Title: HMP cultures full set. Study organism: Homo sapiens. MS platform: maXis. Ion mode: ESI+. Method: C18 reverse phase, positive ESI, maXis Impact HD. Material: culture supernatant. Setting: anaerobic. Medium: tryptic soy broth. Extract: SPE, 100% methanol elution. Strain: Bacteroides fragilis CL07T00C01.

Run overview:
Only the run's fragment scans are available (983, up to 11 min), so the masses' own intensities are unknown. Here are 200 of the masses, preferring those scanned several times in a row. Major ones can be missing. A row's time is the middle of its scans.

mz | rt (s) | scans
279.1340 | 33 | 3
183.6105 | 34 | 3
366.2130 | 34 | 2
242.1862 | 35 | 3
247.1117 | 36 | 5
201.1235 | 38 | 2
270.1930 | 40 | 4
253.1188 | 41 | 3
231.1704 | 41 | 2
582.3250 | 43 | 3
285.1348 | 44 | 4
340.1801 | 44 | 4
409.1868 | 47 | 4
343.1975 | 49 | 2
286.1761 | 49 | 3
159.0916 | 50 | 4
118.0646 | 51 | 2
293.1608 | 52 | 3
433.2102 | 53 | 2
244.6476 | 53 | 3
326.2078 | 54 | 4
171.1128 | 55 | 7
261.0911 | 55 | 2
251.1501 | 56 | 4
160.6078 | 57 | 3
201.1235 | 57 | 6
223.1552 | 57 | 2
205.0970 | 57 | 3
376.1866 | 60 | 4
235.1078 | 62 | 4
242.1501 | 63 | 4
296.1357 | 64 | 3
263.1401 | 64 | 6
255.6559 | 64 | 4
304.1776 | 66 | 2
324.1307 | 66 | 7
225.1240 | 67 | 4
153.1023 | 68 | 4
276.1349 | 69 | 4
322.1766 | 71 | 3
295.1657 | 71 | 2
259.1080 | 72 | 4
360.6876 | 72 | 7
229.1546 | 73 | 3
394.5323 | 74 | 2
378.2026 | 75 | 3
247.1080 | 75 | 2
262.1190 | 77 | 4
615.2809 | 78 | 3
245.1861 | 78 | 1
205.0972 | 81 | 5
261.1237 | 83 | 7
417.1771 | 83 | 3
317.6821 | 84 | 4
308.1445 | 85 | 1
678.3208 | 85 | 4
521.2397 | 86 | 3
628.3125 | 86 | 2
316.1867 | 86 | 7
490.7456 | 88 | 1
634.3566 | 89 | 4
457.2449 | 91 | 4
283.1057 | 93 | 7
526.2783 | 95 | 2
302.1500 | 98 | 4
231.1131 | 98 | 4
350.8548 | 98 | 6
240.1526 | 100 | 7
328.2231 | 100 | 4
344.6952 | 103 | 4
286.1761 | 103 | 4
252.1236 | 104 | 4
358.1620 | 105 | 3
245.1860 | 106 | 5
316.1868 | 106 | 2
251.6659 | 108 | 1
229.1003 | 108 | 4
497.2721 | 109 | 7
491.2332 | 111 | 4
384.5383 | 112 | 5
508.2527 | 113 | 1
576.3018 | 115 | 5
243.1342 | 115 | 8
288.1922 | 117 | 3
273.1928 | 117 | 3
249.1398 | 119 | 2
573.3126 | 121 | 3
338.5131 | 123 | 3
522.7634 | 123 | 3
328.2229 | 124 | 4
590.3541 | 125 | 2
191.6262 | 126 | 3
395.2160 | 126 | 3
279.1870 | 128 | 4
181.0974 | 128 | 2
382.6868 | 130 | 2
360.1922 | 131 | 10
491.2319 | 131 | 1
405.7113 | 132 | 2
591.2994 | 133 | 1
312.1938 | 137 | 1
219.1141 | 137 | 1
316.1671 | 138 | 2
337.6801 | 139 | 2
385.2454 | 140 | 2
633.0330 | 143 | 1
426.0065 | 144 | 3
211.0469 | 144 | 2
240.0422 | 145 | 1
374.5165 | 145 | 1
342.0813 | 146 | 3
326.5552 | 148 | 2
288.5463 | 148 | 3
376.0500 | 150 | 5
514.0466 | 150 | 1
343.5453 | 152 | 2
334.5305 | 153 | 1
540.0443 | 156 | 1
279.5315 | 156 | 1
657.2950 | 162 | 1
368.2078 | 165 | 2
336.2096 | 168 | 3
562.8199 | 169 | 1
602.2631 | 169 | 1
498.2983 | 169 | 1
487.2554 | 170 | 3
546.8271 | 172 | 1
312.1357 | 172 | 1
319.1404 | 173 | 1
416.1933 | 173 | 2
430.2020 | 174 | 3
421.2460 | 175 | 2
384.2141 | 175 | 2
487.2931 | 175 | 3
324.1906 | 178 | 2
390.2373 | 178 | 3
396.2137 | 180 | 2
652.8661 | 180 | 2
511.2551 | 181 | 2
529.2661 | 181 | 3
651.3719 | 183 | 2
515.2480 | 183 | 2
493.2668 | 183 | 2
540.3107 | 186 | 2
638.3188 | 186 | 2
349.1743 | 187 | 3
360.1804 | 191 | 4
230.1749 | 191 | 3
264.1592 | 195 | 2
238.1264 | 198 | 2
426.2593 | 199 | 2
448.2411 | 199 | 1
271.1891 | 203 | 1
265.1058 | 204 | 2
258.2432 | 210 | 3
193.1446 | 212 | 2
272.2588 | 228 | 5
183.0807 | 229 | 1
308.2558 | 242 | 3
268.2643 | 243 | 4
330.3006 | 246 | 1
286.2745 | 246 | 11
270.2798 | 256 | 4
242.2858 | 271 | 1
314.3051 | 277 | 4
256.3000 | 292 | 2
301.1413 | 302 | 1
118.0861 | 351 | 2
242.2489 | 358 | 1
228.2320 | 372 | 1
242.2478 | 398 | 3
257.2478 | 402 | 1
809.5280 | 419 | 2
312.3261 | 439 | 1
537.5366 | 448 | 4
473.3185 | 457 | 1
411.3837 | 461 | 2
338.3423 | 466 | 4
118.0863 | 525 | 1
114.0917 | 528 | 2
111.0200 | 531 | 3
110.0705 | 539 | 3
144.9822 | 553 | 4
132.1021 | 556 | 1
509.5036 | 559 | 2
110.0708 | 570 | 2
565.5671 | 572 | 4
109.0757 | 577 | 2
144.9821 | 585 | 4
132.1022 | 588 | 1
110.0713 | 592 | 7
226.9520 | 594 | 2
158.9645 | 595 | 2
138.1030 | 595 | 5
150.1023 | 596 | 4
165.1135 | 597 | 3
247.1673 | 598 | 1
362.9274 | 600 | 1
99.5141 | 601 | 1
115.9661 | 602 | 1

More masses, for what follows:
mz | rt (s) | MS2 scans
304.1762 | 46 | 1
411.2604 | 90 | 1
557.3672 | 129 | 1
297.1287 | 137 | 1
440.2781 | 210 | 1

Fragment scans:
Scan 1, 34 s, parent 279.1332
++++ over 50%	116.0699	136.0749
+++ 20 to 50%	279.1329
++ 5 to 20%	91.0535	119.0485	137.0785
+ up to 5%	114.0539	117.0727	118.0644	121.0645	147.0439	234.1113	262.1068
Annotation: tyrosyl-proline, C14H18N2O4, [M+H]+, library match (level 2). SMILES NC(Cc1ccc(O)cc1)C(=O)N1CCCC1C(=O)O. (Organic acids and derivatives > Carboxylic acids and derivatives).
Annotated peaks: m/z 279.1329 precursor | m/z 262.1068 C14H16NO4+ | m/z 234.1113 C13H16NO3+ | m/z 147.0439 C9H7O2+ | m/z 136.0749 C8H10NO+ tyrosine immonium | m/z 121.0645 C8H9O+ | m/z 119.0485 C8H7O+ | m/z 116.0699 C5H10NO2+ (piece *N1CCCC1C(=O)O) | m/z 114.0539 C5H8NO2+ (piece *N1CCCC1C(=O)O) | m/z 91.0535 C7H7+ benzyl/tropylium

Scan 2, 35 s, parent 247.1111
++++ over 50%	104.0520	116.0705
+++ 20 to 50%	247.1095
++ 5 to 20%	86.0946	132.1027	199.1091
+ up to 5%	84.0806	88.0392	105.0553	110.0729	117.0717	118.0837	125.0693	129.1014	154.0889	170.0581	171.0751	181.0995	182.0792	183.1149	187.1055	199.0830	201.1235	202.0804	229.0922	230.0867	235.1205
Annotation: [M+H]+ of C10H18N2O3S; probably Methionylproline, CSCCC(N)C(=O)N1CCCC1C(=O)O or a near isomer. Estimated probability 0.77. Likely class: Carboxylic acids and derivatives.
Annotated peaks: m/z 247.1095 precursor | m/z 132.1027 C6H14NO2+ | m/z 116.0705 C5H10NO2+ | m/z 104.0520 C4H10NS+

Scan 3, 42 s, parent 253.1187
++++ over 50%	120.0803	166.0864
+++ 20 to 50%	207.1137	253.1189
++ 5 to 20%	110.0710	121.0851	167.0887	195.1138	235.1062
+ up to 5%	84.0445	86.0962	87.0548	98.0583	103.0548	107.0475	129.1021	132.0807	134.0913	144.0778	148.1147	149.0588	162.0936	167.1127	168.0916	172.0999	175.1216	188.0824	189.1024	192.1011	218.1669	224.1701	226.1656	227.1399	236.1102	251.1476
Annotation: Formula C12H16N2O4, ion [M+H]+. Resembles Ser-phe (NC(CO)C(=O)NC(Cc1ccccc1)C(=O)O) but not peak for peak; possibly an isomer. (Carboxylic acids and derivatives).
Annotated peaks: m/z 253.1189 precursor | m/z 235.1062 C12H15N2O3+ | m/z 207.1137 C11H15N2O2+ | m/z 166.0864 C9H12NO2+ | m/z 149.0588 C9H9O2+ | m/z 129.1021 C6H13N2O+ | m/z 120.0803 C8H10N+ | m/z 87.0548 C3H7N2O+ | m/z 86.0962 C5H12N+ | m/z 84.0445 C4H6NO+

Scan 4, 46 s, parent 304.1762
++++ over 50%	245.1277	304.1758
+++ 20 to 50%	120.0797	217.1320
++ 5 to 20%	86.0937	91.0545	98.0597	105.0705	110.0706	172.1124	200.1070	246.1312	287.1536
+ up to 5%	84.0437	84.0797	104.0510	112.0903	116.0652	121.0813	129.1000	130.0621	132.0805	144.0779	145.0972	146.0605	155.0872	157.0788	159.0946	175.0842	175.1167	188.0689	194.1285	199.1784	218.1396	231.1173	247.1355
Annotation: [M+H]+ of C15H21N5O2; probably N=C(N)NCCCC1NC(=O)C(Cc2ccccc2)NC1=O or a near isomer. Estimated probability 0.71. Likely class: Carboxylic acids and derivatives.
Annotated peaks: m/z 304.1758 precursor | m/z 245.1277 C14H17N2O2+ | m/z 218.1396 C11H16N5+ | m/z 217.1320 C13H17N2O+ | m/z 200.1070 C13H14NO+ | m/z 194.1285 C10H16N3O+ | m/z 172.1124 C12H14N+ | m/z 146.0605 C9H8NO+ | m/z 145.0972 C6H13N2O2+ | m/z 132.0805 C9H10N+ | m/z 120.0797 C8H10N+ | m/z 110.0706 C5H8N3+ | m/z 105.0705 C8H9+ | m/z 98.0597 C5H8NO+ | m/z 91.0545 C7H7+ | m/z 84.0797 C5H10N+ | m/z 84.0437 C4H6NO+

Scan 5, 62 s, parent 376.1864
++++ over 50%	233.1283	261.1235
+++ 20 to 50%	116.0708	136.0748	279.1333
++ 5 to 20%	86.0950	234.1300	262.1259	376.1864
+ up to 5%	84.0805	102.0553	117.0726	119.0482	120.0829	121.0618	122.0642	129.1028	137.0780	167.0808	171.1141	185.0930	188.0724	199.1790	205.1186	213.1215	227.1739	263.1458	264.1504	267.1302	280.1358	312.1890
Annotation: [M+H]+ of C19H25N3O5; probably Pro-Tyr-Pro, O=C(NC(Cc1ccc(O)cc1)C(=O)N1CCCC1C(=O)O)C1CCCN1 or a near isomer. Estimated probability 0.74.
Annotated peaks: m/z 376.1864 precursor | m/z 279.1333 C14H19N2O4+ | m/z 261.1235 C14H17N2O3+ | m/z 233.1283 C13H17N2O2+ | m/z 136.0748 C8H10NO+ | m/z 116.0708 C5H10NO2+ | m/z 86.0950 C5H12N+

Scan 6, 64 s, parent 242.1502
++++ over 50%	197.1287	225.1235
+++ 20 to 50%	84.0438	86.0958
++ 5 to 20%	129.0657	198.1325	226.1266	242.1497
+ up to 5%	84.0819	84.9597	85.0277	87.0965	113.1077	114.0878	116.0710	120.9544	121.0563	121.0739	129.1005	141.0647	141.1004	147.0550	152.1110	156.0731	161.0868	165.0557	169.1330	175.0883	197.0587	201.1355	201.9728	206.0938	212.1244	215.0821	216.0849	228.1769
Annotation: Tentatively CC(C)CC1NC(=O)C(CCC(N)=O)NC1=O or a related isomer (C11H19N3O3, [M+H]+). Estimated probability 0.62. Likely class: Carboxylic acids and derivatives.
Annotated peaks: m/z 242.1497 precursor | m/z 225.1235 C11H17N2O3+ | m/z 197.1287 C10H17N2O2+ | m/z 129.0657 C5H9N2O2+ | m/z 86.0958 C5H12N+ | m/z 84.0438 C4H6NO+

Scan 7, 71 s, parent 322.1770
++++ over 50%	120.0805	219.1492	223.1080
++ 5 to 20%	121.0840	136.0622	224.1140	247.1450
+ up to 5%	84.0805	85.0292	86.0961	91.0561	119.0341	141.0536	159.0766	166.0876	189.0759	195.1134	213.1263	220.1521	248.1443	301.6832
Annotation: [M+H]+ of C16H23N3O4; probably Val-Phe-Gly, CC(C)C(N)C(=O)NC(Cc1ccccc1)C(=O)NCC(=O)O or a near isomer. Estimated probability 0.78. Likely class: Polypeptides.
Annotated peaks: m/z 247.1450 C14H19N2O2+ | m/z 223.1080 C11H15N2O3+ | m/z 219.1492 C13H19N2O+ | m/z 136.0622 C7H8N2O+• | m/z 120.0805 C8H10N+

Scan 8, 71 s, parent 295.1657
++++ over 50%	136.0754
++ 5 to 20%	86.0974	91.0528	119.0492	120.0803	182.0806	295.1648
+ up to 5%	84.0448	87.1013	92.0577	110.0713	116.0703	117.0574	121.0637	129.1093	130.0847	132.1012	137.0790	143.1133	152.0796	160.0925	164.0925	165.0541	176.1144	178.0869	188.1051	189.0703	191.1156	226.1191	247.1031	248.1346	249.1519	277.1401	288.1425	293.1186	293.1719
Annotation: C15H22N2O4, [M+H]+: H-Tyr-Leu-OH or an isomer (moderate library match). CC(C)CC(NC(=O)C(N)Cc1ccc(O)cc1)C(=O)O The spectrum does not separate it from H-Tyr-Ile-OH (CCC(C)C(NC(=O)C(N)Cc1ccc(O)cc1)C(=O)O). (Organic acids and derivatives / Carboxylic acids and derivatives).
Annotated peaks: m/z 295.1648 precursor | m/z 136.0754 C8H10NO+ | m/z 132.1012 C6H14NO2+ | m/z 130.0847 C6H12NO2+ | m/z 121.0637 C8H9O+ | m/z 120.0803 C8H10N+ | m/z 119.0492 C8H7O+ | m/z 91.0528 C7H7+ | m/z 86.0974 C5H12N+ | m/z 84.0448 C4H6NO+

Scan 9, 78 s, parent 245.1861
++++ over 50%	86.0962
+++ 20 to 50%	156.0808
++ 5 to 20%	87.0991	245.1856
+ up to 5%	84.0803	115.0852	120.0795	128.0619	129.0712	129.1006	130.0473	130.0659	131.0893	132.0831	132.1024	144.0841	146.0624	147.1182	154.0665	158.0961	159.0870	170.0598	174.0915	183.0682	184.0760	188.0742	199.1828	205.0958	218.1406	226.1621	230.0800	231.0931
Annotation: [M+H]+ of C12H24N2O3; probably Leucylleucine, CC(C)CC(N)C(=O)NC(CC(C)C)C(=O)O or a near isomer. Estimated probability 0.76. Likely class: Carboxylic acids and derivatives.
Annotated peaks: m/z 245.1856 precursor | m/z 130.0659 C9H8N+ | m/z 86.0962 C5H12N+ | m/z 84.0803 C5H10N+

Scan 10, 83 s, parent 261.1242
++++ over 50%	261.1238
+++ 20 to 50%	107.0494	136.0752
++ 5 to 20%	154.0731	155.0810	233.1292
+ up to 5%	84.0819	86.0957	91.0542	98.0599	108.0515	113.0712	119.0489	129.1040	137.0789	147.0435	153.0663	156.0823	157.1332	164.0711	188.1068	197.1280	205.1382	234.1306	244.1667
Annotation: Formula C14H16N2O3, ion [M+H]+. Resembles cyclo(tyrosyl-prolyl) (O=C1C(Cc2ccc(O)cc2)N=C(O)C2CCCN12) but not peak for peak; possibly an isomer. Class: Carboxylic acids and derivatives.
Annotated peaks: m/z 261.1238 precursor | m/z 233.1292 C13H17N2O2+ | m/z 188.1068 C12H14NO+ | m/z 155.0810 C7H11N2O2+ | m/z 154.0731 C7H10N2O2+• | m/z 153.0663 C7H9N2O2+ | m/z 147.0435 C9H7O2+ | m/z 136.0752 C8H10NO+ | m/z 119.0489 C8H7O+ | m/z 113.0712 C5H9N2O+ | m/z 107.0494 C7H7O+ | m/z 98.0599 C5H8NO+ | m/z 91.0542 C7H7+

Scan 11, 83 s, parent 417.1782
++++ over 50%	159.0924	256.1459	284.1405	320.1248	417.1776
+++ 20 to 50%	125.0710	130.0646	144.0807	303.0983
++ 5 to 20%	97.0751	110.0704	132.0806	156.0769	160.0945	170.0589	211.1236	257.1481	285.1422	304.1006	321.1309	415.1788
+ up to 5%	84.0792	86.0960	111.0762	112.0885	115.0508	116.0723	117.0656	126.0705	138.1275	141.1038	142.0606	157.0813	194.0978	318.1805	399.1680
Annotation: [M+H]+ of C20H24N4O6; probably O=C(O)CC(NC(=O)C(Cc1c[nH]c2ccccc12)NC(=O)C1CCCN1)C(=O)O or a near isomer. Estimated probability 0.74.
Annotated peaks: m/z 417.1776 precursor | m/z 399.1680 C20H23N4O5+ | m/z 303.0983 C15H15N2O5+ | m/z 256.1459 C17H20O2+• | m/z 211.1236 C14H15N2+ | m/z 170.0589 C11H8NO+ | m/z 159.0924 C10H11N2+ | m/z 156.0769 C6H10N3O2+ | m/z 144.0807 C10H10N+ | m/z 142.0606 C5H8N3O2+ | m/z 132.0806 C9H10N+ | m/z 130.0646 C9H8N+ | m/z 125.0710 C6H9N2O+ | m/z 117.0656 C4H9N2O2+ | m/z 110.0704 C5H8N3+ | m/z 97.0751 C5H9N2+

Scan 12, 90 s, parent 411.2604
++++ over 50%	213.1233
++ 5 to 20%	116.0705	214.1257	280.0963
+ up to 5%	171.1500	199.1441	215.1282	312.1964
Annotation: [M+H]+ of C20H34N4O5; probably CC(C)C(N)C(=O)NC(C(=O)N1CCCC1C(=O)N1CCCC1C(=O)O)C(C)C or a near isomer. Estimated probability 0.78. Likely class: Polypeptides.
Annotated peaks: m/z 213.1233 C10H17N2O3+ | m/z 171.1500 C9H19N2O+ | m/z 116.0705 C5H10NO2+

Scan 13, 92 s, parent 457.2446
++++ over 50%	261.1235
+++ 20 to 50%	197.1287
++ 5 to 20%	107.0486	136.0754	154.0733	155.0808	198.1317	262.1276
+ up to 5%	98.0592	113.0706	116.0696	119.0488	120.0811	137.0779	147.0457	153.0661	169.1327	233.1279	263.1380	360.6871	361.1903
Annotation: Tentatively Mabetailiamide, CC(C)C1NC(=O)C2CCCN2C(=O)C(Cc2ccc(O)cc2)NC(=O)C2CCCN2C1=O or a related isomer (C24H32N4O5, [M+H]+). Estimated probability 0.60. Likely class: Carboxylic acids and derivatives.
Annotated peaks: m/z 263.1380 C14H19N2O3+ | m/z 261.1235 C14H17N2O3+ | m/z 197.1287 C10H17N2O2+ | m/z 155.0808 C7H11N2O2+ | m/z 136.0754 C8H10NO+ | m/z 107.0486 C7H7O+

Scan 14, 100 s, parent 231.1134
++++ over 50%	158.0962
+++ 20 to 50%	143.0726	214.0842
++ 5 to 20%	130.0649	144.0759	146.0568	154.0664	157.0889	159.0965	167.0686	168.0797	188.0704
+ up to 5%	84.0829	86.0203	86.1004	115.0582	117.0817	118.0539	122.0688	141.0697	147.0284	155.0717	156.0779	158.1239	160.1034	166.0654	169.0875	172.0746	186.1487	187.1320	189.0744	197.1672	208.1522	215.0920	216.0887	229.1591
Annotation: Tentative: Tetrahydroharman-3-carboxylic acid (C13H14N2O2, [M+H]+), C(=O)(O)C1Cc2c([nH]c3ccccc23)C(C)N1, or a close isomer. Compound class: Harmala alkaloids.
Annotated peaks: m/z 214.0842 C13H12NO2+ | m/z 188.0704 C11H10NO2+ | m/z 172.0746 C11H10NO+ | m/z 168.0797 C12H10N+ | m/z 158.0962 C11H12N+ | m/z 157.0889 C11H11N+• | m/z 143.0726 C10H9N+• | m/z 141.0697 C11H9+ | m/z 130.0649 C9H8N+

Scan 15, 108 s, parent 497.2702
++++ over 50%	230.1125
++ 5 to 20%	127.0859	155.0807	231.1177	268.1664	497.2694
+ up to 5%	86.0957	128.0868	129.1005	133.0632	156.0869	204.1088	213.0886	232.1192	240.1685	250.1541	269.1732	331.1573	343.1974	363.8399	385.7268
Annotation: Tentatively CCC(C)C(NC(=O)C1CCCN1C(=O)CN)C(=O)N1CCCC1C(=O)NC(CC(N)=O)C(=O)O or a related isomer (C22H36N6O7, [M+H]+). Estimated probability 0.52. Likely class: Polypeptides.
Annotated peaks: m/z 497.2694 precursor | m/z 230.1125 C9H16N3O4+ | m/z 213.0886 C10H9N6+ | m/z 155.0807 C7H11N2O2+ | m/z 127.0859 C6H11N2O+

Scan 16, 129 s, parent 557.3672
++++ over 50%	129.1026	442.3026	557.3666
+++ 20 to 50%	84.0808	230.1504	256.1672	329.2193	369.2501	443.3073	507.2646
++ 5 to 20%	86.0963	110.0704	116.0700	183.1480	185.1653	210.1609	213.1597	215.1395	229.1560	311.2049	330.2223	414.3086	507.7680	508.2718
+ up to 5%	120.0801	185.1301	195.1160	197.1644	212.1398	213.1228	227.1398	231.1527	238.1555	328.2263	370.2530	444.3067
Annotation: Tentatively CCC(C)C(NC(=O)C(NC(=O)C(CCCCN)NC(=O)C(N)C(C)O)C(C)C)C(=O)N1CCCC1C(=O)O or a related isomer (C26H48N6O7, [M+H]+). Estimated probability 0.51.
Chance of each structure for C26H48N6O7 [M+H]+: CCC(C)C(NC(=O)C(NC(=O)C(CCCCN)NC(=O)C(N)C(C)O)C(C)C)C(=O)N1CCCC1C(=O)O 16% | something else 84%
Annotated peaks: m/z 557.3666 precursor | m/z 442.3026 C21H40N5O5+ | m/z 227.1398 C11H19N2O3+ | m/z 215.1395 C10H19N2O3+ | m/z 213.1597 C11H21N2O2+ | m/z 212.1398 C10H18N3O2+ | m/z 197.1644 C11H21N2O+ | m/z 185.1653 C10H21N2O+ | m/z 183.1480 C10H19N2O+ | m/z 129.1026 C6H13N2O+ | m/z 116.0700 C5H10NO2+ | m/z 110.0704 C5H8N3+ | m/z 86.0963 C5H12N+ | m/z 84.0808 C5H10N+

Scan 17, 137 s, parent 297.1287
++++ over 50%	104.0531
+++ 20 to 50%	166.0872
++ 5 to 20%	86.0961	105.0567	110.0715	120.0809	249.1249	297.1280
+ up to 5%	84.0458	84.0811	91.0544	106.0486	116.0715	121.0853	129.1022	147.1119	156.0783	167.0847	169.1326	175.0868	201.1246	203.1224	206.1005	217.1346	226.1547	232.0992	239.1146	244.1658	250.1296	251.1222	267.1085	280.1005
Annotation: C14H20N2O3S, [M+H]+: H-Met-Phe-OH or an isomer (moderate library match). CSCCC(N)C(=O)NC(Cc1ccccc1)C(=O)O. Class: Organic acids and derivatives / Carboxylic acids and derivatives.
Annotated peaks: m/z 297.1280 precursor | m/z 251.1222 C13H19N2OS+ | m/z 232.0992 C10H18NO3S+ | m/z 206.1005 C12H16NS+ | m/z 175.0868 C10H11N2O+ | m/z 120.0809 C8H10N+ | m/z 104.0531 C4H10NS+ | m/z 91.0544 C7H7+ | m/z 86.0961 C5H12N+ | m/z 84.0811 C5H10N+

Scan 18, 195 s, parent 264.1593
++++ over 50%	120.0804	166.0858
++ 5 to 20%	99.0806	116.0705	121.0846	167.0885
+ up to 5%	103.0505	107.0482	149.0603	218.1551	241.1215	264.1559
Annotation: C15H21NO3, seen as [M+H]+. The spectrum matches Phe-C6:0, CCCCCC(=O)NC(Cc1ccccc1)C(=O)O (MSI level 2).
Annotated peaks: m/z 264.1559 precursor | m/z 166.0858 C9H12NO2+ (piece *NC(Cc1ccccc1)C(=O)O) | m/z 149.0603 C9H9O2+ (piece *C(Cc1ccccc1)C(=O)O) | m/z 120.0804 C8H10N+ phenylalanine immonium | m/z 99.0806 C6H11O+ (piece *C(=O)CCCCC)

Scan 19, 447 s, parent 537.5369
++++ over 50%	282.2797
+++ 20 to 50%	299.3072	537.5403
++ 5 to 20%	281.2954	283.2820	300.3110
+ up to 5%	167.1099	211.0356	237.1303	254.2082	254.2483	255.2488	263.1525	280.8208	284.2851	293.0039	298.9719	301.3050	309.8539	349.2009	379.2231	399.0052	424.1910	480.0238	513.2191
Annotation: Tentatively N-[2-(hexadecanoylamino)ethyl]hexadecanamide, CCCCCCCCCCCCCCCC(=O)NCCNC(=O)CCCCCCCCCCCCCCC or a related isomer (C34H68N2O2, [M+H]+). Estimated probability 0.67. Likely class: Fatty Acyls.
Annotated peaks: m/z 299.3072 C18H39N2O+ | m/z 282.2797 C18H36NO+ | m/z 281.2954 C18H37N2+

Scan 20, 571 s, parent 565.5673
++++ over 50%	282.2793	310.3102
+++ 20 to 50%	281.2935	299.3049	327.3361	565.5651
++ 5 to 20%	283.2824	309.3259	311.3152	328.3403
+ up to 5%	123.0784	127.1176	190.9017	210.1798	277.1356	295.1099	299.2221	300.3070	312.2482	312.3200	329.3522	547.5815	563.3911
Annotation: [M+H]+ of C36H72N2O2; probably N-[2-(hexadecanoylamino)ethyl]octadecanamide, CCCCCCCCCCCCCCCCCC(=O)NCCNC(=O)CCCCCCCCCCCCCCC or a near isomer. Estimated probability 0.73. Likely class: Fatty Acyls.
Annotated peaks: m/z 565.5651 precursor | m/z 327.3361 C20H43N2O+ | m/z 310.3102 C20H40NO+ | m/z 309.3259 C20H41N2+ | m/z 299.3049 C18H39N2O+ | m/z 282.2793 C18H36NO+ | m/z 281.2935 C18H37N2+

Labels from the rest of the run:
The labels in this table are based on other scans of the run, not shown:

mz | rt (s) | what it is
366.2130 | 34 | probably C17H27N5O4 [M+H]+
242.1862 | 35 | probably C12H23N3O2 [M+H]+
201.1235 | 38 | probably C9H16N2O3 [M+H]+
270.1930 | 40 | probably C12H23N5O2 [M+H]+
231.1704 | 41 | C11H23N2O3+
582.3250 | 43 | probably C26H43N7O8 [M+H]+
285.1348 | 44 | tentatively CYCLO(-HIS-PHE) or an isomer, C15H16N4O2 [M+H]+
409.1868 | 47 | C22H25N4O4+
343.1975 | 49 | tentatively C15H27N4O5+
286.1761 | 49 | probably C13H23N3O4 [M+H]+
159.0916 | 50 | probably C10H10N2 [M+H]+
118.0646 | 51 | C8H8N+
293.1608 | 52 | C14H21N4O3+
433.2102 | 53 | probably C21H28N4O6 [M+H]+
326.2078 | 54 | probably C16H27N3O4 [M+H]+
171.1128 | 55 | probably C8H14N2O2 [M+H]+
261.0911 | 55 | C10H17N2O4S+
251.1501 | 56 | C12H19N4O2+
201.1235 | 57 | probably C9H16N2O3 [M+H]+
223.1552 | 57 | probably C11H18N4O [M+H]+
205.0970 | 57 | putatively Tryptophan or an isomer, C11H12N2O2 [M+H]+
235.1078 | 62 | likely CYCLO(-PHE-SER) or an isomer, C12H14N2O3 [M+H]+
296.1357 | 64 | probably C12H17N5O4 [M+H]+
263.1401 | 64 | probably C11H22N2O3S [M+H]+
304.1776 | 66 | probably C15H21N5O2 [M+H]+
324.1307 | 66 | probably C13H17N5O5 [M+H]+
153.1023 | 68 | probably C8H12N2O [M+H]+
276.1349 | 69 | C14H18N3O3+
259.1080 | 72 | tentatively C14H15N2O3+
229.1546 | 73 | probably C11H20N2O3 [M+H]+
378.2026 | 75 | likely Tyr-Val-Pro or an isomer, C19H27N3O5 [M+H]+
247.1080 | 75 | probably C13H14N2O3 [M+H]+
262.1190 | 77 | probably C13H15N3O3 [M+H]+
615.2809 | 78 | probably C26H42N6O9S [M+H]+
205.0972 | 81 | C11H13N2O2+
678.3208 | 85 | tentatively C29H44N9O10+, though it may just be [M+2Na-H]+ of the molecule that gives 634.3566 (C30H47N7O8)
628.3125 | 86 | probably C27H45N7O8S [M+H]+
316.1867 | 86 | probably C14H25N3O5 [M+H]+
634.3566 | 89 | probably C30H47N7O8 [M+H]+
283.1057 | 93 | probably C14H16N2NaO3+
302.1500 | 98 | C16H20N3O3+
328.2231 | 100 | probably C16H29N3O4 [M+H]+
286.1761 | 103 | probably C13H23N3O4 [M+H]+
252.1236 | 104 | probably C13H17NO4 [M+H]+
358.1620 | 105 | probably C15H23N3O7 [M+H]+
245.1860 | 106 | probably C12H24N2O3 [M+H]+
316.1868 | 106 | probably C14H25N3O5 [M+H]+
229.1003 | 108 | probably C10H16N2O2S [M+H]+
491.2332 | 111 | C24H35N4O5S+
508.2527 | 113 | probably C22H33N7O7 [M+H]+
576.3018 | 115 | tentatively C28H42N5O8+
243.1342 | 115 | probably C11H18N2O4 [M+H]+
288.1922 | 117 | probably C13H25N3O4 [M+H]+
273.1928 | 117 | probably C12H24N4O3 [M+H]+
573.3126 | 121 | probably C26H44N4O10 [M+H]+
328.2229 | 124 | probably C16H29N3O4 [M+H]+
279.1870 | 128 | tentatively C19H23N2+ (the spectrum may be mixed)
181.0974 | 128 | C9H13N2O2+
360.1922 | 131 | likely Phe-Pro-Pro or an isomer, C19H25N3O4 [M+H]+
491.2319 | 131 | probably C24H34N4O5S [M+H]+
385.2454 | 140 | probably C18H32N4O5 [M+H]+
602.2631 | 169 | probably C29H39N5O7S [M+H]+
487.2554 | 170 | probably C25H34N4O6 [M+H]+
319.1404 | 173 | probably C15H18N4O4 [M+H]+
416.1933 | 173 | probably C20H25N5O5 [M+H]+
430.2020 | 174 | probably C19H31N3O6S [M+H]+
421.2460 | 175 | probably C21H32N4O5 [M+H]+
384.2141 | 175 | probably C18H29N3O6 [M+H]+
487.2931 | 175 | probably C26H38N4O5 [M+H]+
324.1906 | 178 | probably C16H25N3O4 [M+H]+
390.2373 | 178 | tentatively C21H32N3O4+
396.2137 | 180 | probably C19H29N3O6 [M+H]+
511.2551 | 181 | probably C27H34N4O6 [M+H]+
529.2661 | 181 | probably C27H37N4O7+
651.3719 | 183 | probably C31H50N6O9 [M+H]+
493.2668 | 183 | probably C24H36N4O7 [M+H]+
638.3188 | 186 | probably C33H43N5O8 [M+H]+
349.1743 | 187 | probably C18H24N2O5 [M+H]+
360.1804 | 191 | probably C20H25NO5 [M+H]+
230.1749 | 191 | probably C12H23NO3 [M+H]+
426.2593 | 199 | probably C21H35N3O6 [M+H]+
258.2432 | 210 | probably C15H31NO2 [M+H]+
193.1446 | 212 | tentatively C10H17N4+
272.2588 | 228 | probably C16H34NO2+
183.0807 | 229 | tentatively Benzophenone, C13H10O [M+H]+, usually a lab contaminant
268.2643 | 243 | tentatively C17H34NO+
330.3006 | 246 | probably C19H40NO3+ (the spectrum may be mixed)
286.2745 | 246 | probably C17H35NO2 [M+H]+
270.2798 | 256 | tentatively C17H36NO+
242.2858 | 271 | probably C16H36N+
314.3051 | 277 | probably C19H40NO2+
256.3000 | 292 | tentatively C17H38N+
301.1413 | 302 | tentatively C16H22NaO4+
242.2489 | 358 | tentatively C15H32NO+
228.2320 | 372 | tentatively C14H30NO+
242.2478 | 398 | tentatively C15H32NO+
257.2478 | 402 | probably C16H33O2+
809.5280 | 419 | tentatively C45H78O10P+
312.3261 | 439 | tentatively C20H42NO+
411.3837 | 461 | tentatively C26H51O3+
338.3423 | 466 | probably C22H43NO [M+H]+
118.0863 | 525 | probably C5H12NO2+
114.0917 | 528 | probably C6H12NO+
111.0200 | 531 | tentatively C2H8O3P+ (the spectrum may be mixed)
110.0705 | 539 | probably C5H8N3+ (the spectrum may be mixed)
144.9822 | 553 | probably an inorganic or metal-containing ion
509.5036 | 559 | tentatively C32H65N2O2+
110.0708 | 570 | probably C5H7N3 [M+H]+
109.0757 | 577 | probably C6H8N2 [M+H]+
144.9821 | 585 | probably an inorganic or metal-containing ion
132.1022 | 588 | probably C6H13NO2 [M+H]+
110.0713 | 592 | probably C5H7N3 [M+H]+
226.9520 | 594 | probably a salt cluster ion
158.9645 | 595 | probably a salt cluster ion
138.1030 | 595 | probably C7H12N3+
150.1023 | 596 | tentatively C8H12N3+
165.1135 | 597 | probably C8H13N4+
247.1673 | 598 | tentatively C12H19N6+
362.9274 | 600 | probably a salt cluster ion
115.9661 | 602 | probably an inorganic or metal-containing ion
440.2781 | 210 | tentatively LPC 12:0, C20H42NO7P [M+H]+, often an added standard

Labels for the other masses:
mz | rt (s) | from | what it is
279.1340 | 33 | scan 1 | putatively tyrosyl-proline, C14H18N2O4 [M+H]+
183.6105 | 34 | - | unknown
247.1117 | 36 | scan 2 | likely Methionylproline or an isomer, C10H18N2O3S [M+H]+
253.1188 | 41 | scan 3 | tentatively Ser-phe or an isomer, C12H16N2O4 [M+H]+
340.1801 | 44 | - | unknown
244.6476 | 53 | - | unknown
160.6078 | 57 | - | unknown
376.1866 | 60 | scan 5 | likely Pro-Tyr-Pro or an isomer, C19H25N3O5 [M+H]+
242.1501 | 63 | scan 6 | tentatively CC(C)CC1NC(=O)C(CCC(N)=O)NC1=O or an isomer, C11H19N3O3 [M+H]+
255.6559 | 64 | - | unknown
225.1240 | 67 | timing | probably [M+H-NH3]+ of the molecule that gives 242.1501 (tentatively CC(C)CC1NC(=O)C(CCC(N)=O)NC1=O or an isomer)
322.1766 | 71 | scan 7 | likely Val-Phe-Gly or an isomer, C16H23N3O4 [M+H]+
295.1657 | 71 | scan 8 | tentatively H-Tyr-Leu-OH or an isomer, C15H22N2O4 [M+H]+
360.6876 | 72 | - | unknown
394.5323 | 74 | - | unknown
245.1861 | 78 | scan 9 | likely Leucylleucine or an isomer, C12H24N2O3 [M+H]+
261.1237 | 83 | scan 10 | tentatively cyclo(tyrosyl-prolyl) or an isomer, C14H16N2O3 [M+H]+
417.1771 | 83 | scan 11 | likely O=C(O)CC(NC(=O)C(Cc1c[nH]c2ccccc12)NC(=O)C1CCCN1)C(=O)O or an isomer, C20H24N4O6 [M+H]+
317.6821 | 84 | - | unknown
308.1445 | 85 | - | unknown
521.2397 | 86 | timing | probably [2M+H]+ of the molecule that gives 261.1237 (tentatively cyclo(tyrosyl-prolyl) or an isomer)
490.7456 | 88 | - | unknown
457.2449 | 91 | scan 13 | tentatively Mabetailiamide or an isomer, C24H32N4O5 [M+H]+
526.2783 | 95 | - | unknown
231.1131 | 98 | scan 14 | tentatively Tetrahydroharman-3-carboxylic acid or an isomer, C13H14N2O2 [M+H]+
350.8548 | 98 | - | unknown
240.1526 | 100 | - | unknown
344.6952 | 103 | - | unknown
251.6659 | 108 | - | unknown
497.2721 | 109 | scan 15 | tentatively CCC(C)C(NC(=O)C1CCCN1C(=O)CN)C(=O)N1CCCC1C(=O)NC(CC(N)=O)C(=O)O or an isomer, C22H36N6O7 [M+H]+
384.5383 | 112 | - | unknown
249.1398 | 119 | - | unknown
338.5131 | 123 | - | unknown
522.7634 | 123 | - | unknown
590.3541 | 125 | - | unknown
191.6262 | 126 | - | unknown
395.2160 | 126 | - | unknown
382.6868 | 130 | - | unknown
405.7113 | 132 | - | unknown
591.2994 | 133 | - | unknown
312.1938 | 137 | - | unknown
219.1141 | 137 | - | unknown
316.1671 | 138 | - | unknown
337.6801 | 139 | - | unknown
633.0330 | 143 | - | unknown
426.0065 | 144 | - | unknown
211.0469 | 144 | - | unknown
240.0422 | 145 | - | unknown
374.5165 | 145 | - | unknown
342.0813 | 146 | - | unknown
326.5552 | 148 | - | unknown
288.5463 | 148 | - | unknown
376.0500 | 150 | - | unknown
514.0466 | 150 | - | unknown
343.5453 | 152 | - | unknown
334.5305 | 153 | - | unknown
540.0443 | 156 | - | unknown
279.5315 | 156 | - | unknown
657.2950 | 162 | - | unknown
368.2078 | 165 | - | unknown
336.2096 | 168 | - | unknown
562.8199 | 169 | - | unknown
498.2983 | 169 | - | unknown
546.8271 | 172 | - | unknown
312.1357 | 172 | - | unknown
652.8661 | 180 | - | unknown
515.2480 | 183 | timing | probably [M+Na]+ of the molecule that gives 493.2668 (C24H36N4O7)
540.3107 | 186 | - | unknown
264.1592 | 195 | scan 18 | putatively Phe-C6:0, C15H21NO3 [M+H]+
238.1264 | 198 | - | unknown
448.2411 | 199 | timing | probably [M+Na]+ of the molecule that gives 426.2593 (C21H35N3O6)
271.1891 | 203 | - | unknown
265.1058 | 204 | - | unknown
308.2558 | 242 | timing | probably [M+Na]+ of the molecule that gives 286.2745 (C17H35NO2)
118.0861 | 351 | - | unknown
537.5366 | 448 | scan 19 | tentatively N-[2-(hexadecanoylamino)ethyl]hexadecanamide or an isomer, C34H68N2O2 [M+H]+, usually a lab contaminant
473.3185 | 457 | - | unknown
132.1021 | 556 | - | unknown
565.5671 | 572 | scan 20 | likely N-[2-(hexadecanoylamino)ethyl]octadecanamide or an isomer, C36H72N2O2 [M+H]+, usually a lab contaminant
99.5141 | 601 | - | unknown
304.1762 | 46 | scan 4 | likely N=C(N)NCCCC1NC(=O)C(Cc2ccccc2)NC1=O or an isomer, C15H21N5O2 [M+H]+
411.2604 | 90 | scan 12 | likely CC(C)C(N)C(=O)NC(C(=O)N1CCCC1C(=O)N1CCCC1C(=O)O)C(C)C or an isomer, C20H34N4O5 [M+H]+
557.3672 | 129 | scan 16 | tentatively CCC(C)C(NC(=O)C(NC(=O)C(CCCCN)NC(=O)C(N)C(C)O)C(C)C)C(=O)N1CCCC1C(=O)O or an isomer, C26H48N6O7 [M+H]+
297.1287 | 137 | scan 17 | tentatively H-Met-Phe-OH or an isomer, C14H20N2O3S [M+H]+

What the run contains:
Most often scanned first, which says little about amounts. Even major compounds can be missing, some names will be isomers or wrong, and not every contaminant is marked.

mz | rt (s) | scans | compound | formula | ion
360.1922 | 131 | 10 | likely Phe-Pro-Pro or an isomer | C19H25N3O4 | [M+H]+
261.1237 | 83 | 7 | tentatively cyclo(tyrosyl-prolyl) or an isomer | C14H16N2O3 | [M+H]+
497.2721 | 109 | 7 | tentatively CCC(C)C(NC(=O)C1CCCN1C(=O)CN)C(=O)N1CCCC1C(=O)NC(CC(N)=O)C(=O)O or an isomer | C22H36N6O7 | [M+H]+
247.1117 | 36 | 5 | likely Methionylproline or an isomer | C10H18N2O3S | [M+H]+
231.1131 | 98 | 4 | tentatively Tetrahydroharman-3-carboxylic acid or an isomer | C13H14N2O2 | [M+H]+
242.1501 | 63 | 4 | tentatively CC(C)CC1NC(=O)C(CCC(N)=O)NC1=O or an isomer | C11H19N3O3 | [M+H]+
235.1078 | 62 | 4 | likely CYCLO(-PHE-SER) or an isomer | C12H14N2O3 | [M+H]+
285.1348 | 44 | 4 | tentatively CYCLO(-HIS-PHE) or an isomer | C15H16N4O2 | [M+H]+
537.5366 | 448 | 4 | tentatively N-[2-(hexadecanoylamino)ethyl]hexadecanamide or an isomer, usually a lab contaminant | C34H68N2O2 | [M+H]+
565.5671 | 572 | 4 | likely N-[2-(hexadecanoylamino)ethyl]octadecanamide or an isomer, usually a lab contaminant | C36H72N2O2 | [M+H]+
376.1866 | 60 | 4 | likely Pro-Tyr-Pro or an isomer | C19H25N3O5 | [M+H]+
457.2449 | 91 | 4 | tentatively Mabetailiamide or an isomer | C24H32N4O5 | [M+H]+
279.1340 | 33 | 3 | putatively tyrosyl-proline | C14H18N2O4 | [M+H]+
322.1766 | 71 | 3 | likely Val-Phe-Gly or an isomer | C16H23N3O4 | [M+H]+
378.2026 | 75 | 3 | likely Tyr-Val-Pro or an isomer | C19H27N3O5 | [M+H]+
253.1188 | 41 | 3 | tentatively Ser-phe or an isomer | C12H16N2O4 | [M+H]+
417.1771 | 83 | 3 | likely O=C(O)CC(NC(=O)C(Cc1c[nH]c2ccccc12)NC(=O)C1CCCN1)C(=O)O or an isomer | C20H24N4O6 | [M+H]+
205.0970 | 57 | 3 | putatively Tryptophan or an isomer | C11H12N2O2 | [M+H]+
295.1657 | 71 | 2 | tentatively H-Tyr-Leu-OH or an isomer | C15H22N2O4 | [M+H]+
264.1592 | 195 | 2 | putatively Phe-C6:0 | C15H21NO3 | [M+H]+
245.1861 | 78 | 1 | likely Leucylleucine or an isomer | C12H24N2O3 | [M+H]+
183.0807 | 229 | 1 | tentatively Benzophenone, usually a lab contaminant | C13H10O | [M+H]+
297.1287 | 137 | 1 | tentatively H-Met-Phe-OH or an isomer | C14H20N2O3S | [M+H]+
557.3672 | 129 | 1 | tentatively CCC(C)C(NC(=O)C(NC(=O)C(CCCCN)NC(=O)C(N)C(C)O)C(C)C)C(=O)N1CCCC1C(=O)O or an isomer | C26H48N6O7 | [M+H]+
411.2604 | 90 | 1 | likely CC(C)C(N)C(=O)NC(C(=O)N1CCCC1C(=O)N1CCCC1C(=O)O)C(C)C or an isomer | C20H34N4O5 | [M+H]+
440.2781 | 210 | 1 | tentatively LPC 12:0, often an added standard | C20H42NO7P | [M+H]+
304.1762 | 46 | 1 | likely N=C(N)NCCCC1NC(=O)C(Cc2ccccc2)NC1=O or an isomer | C15H21N5O2 | [M+H]+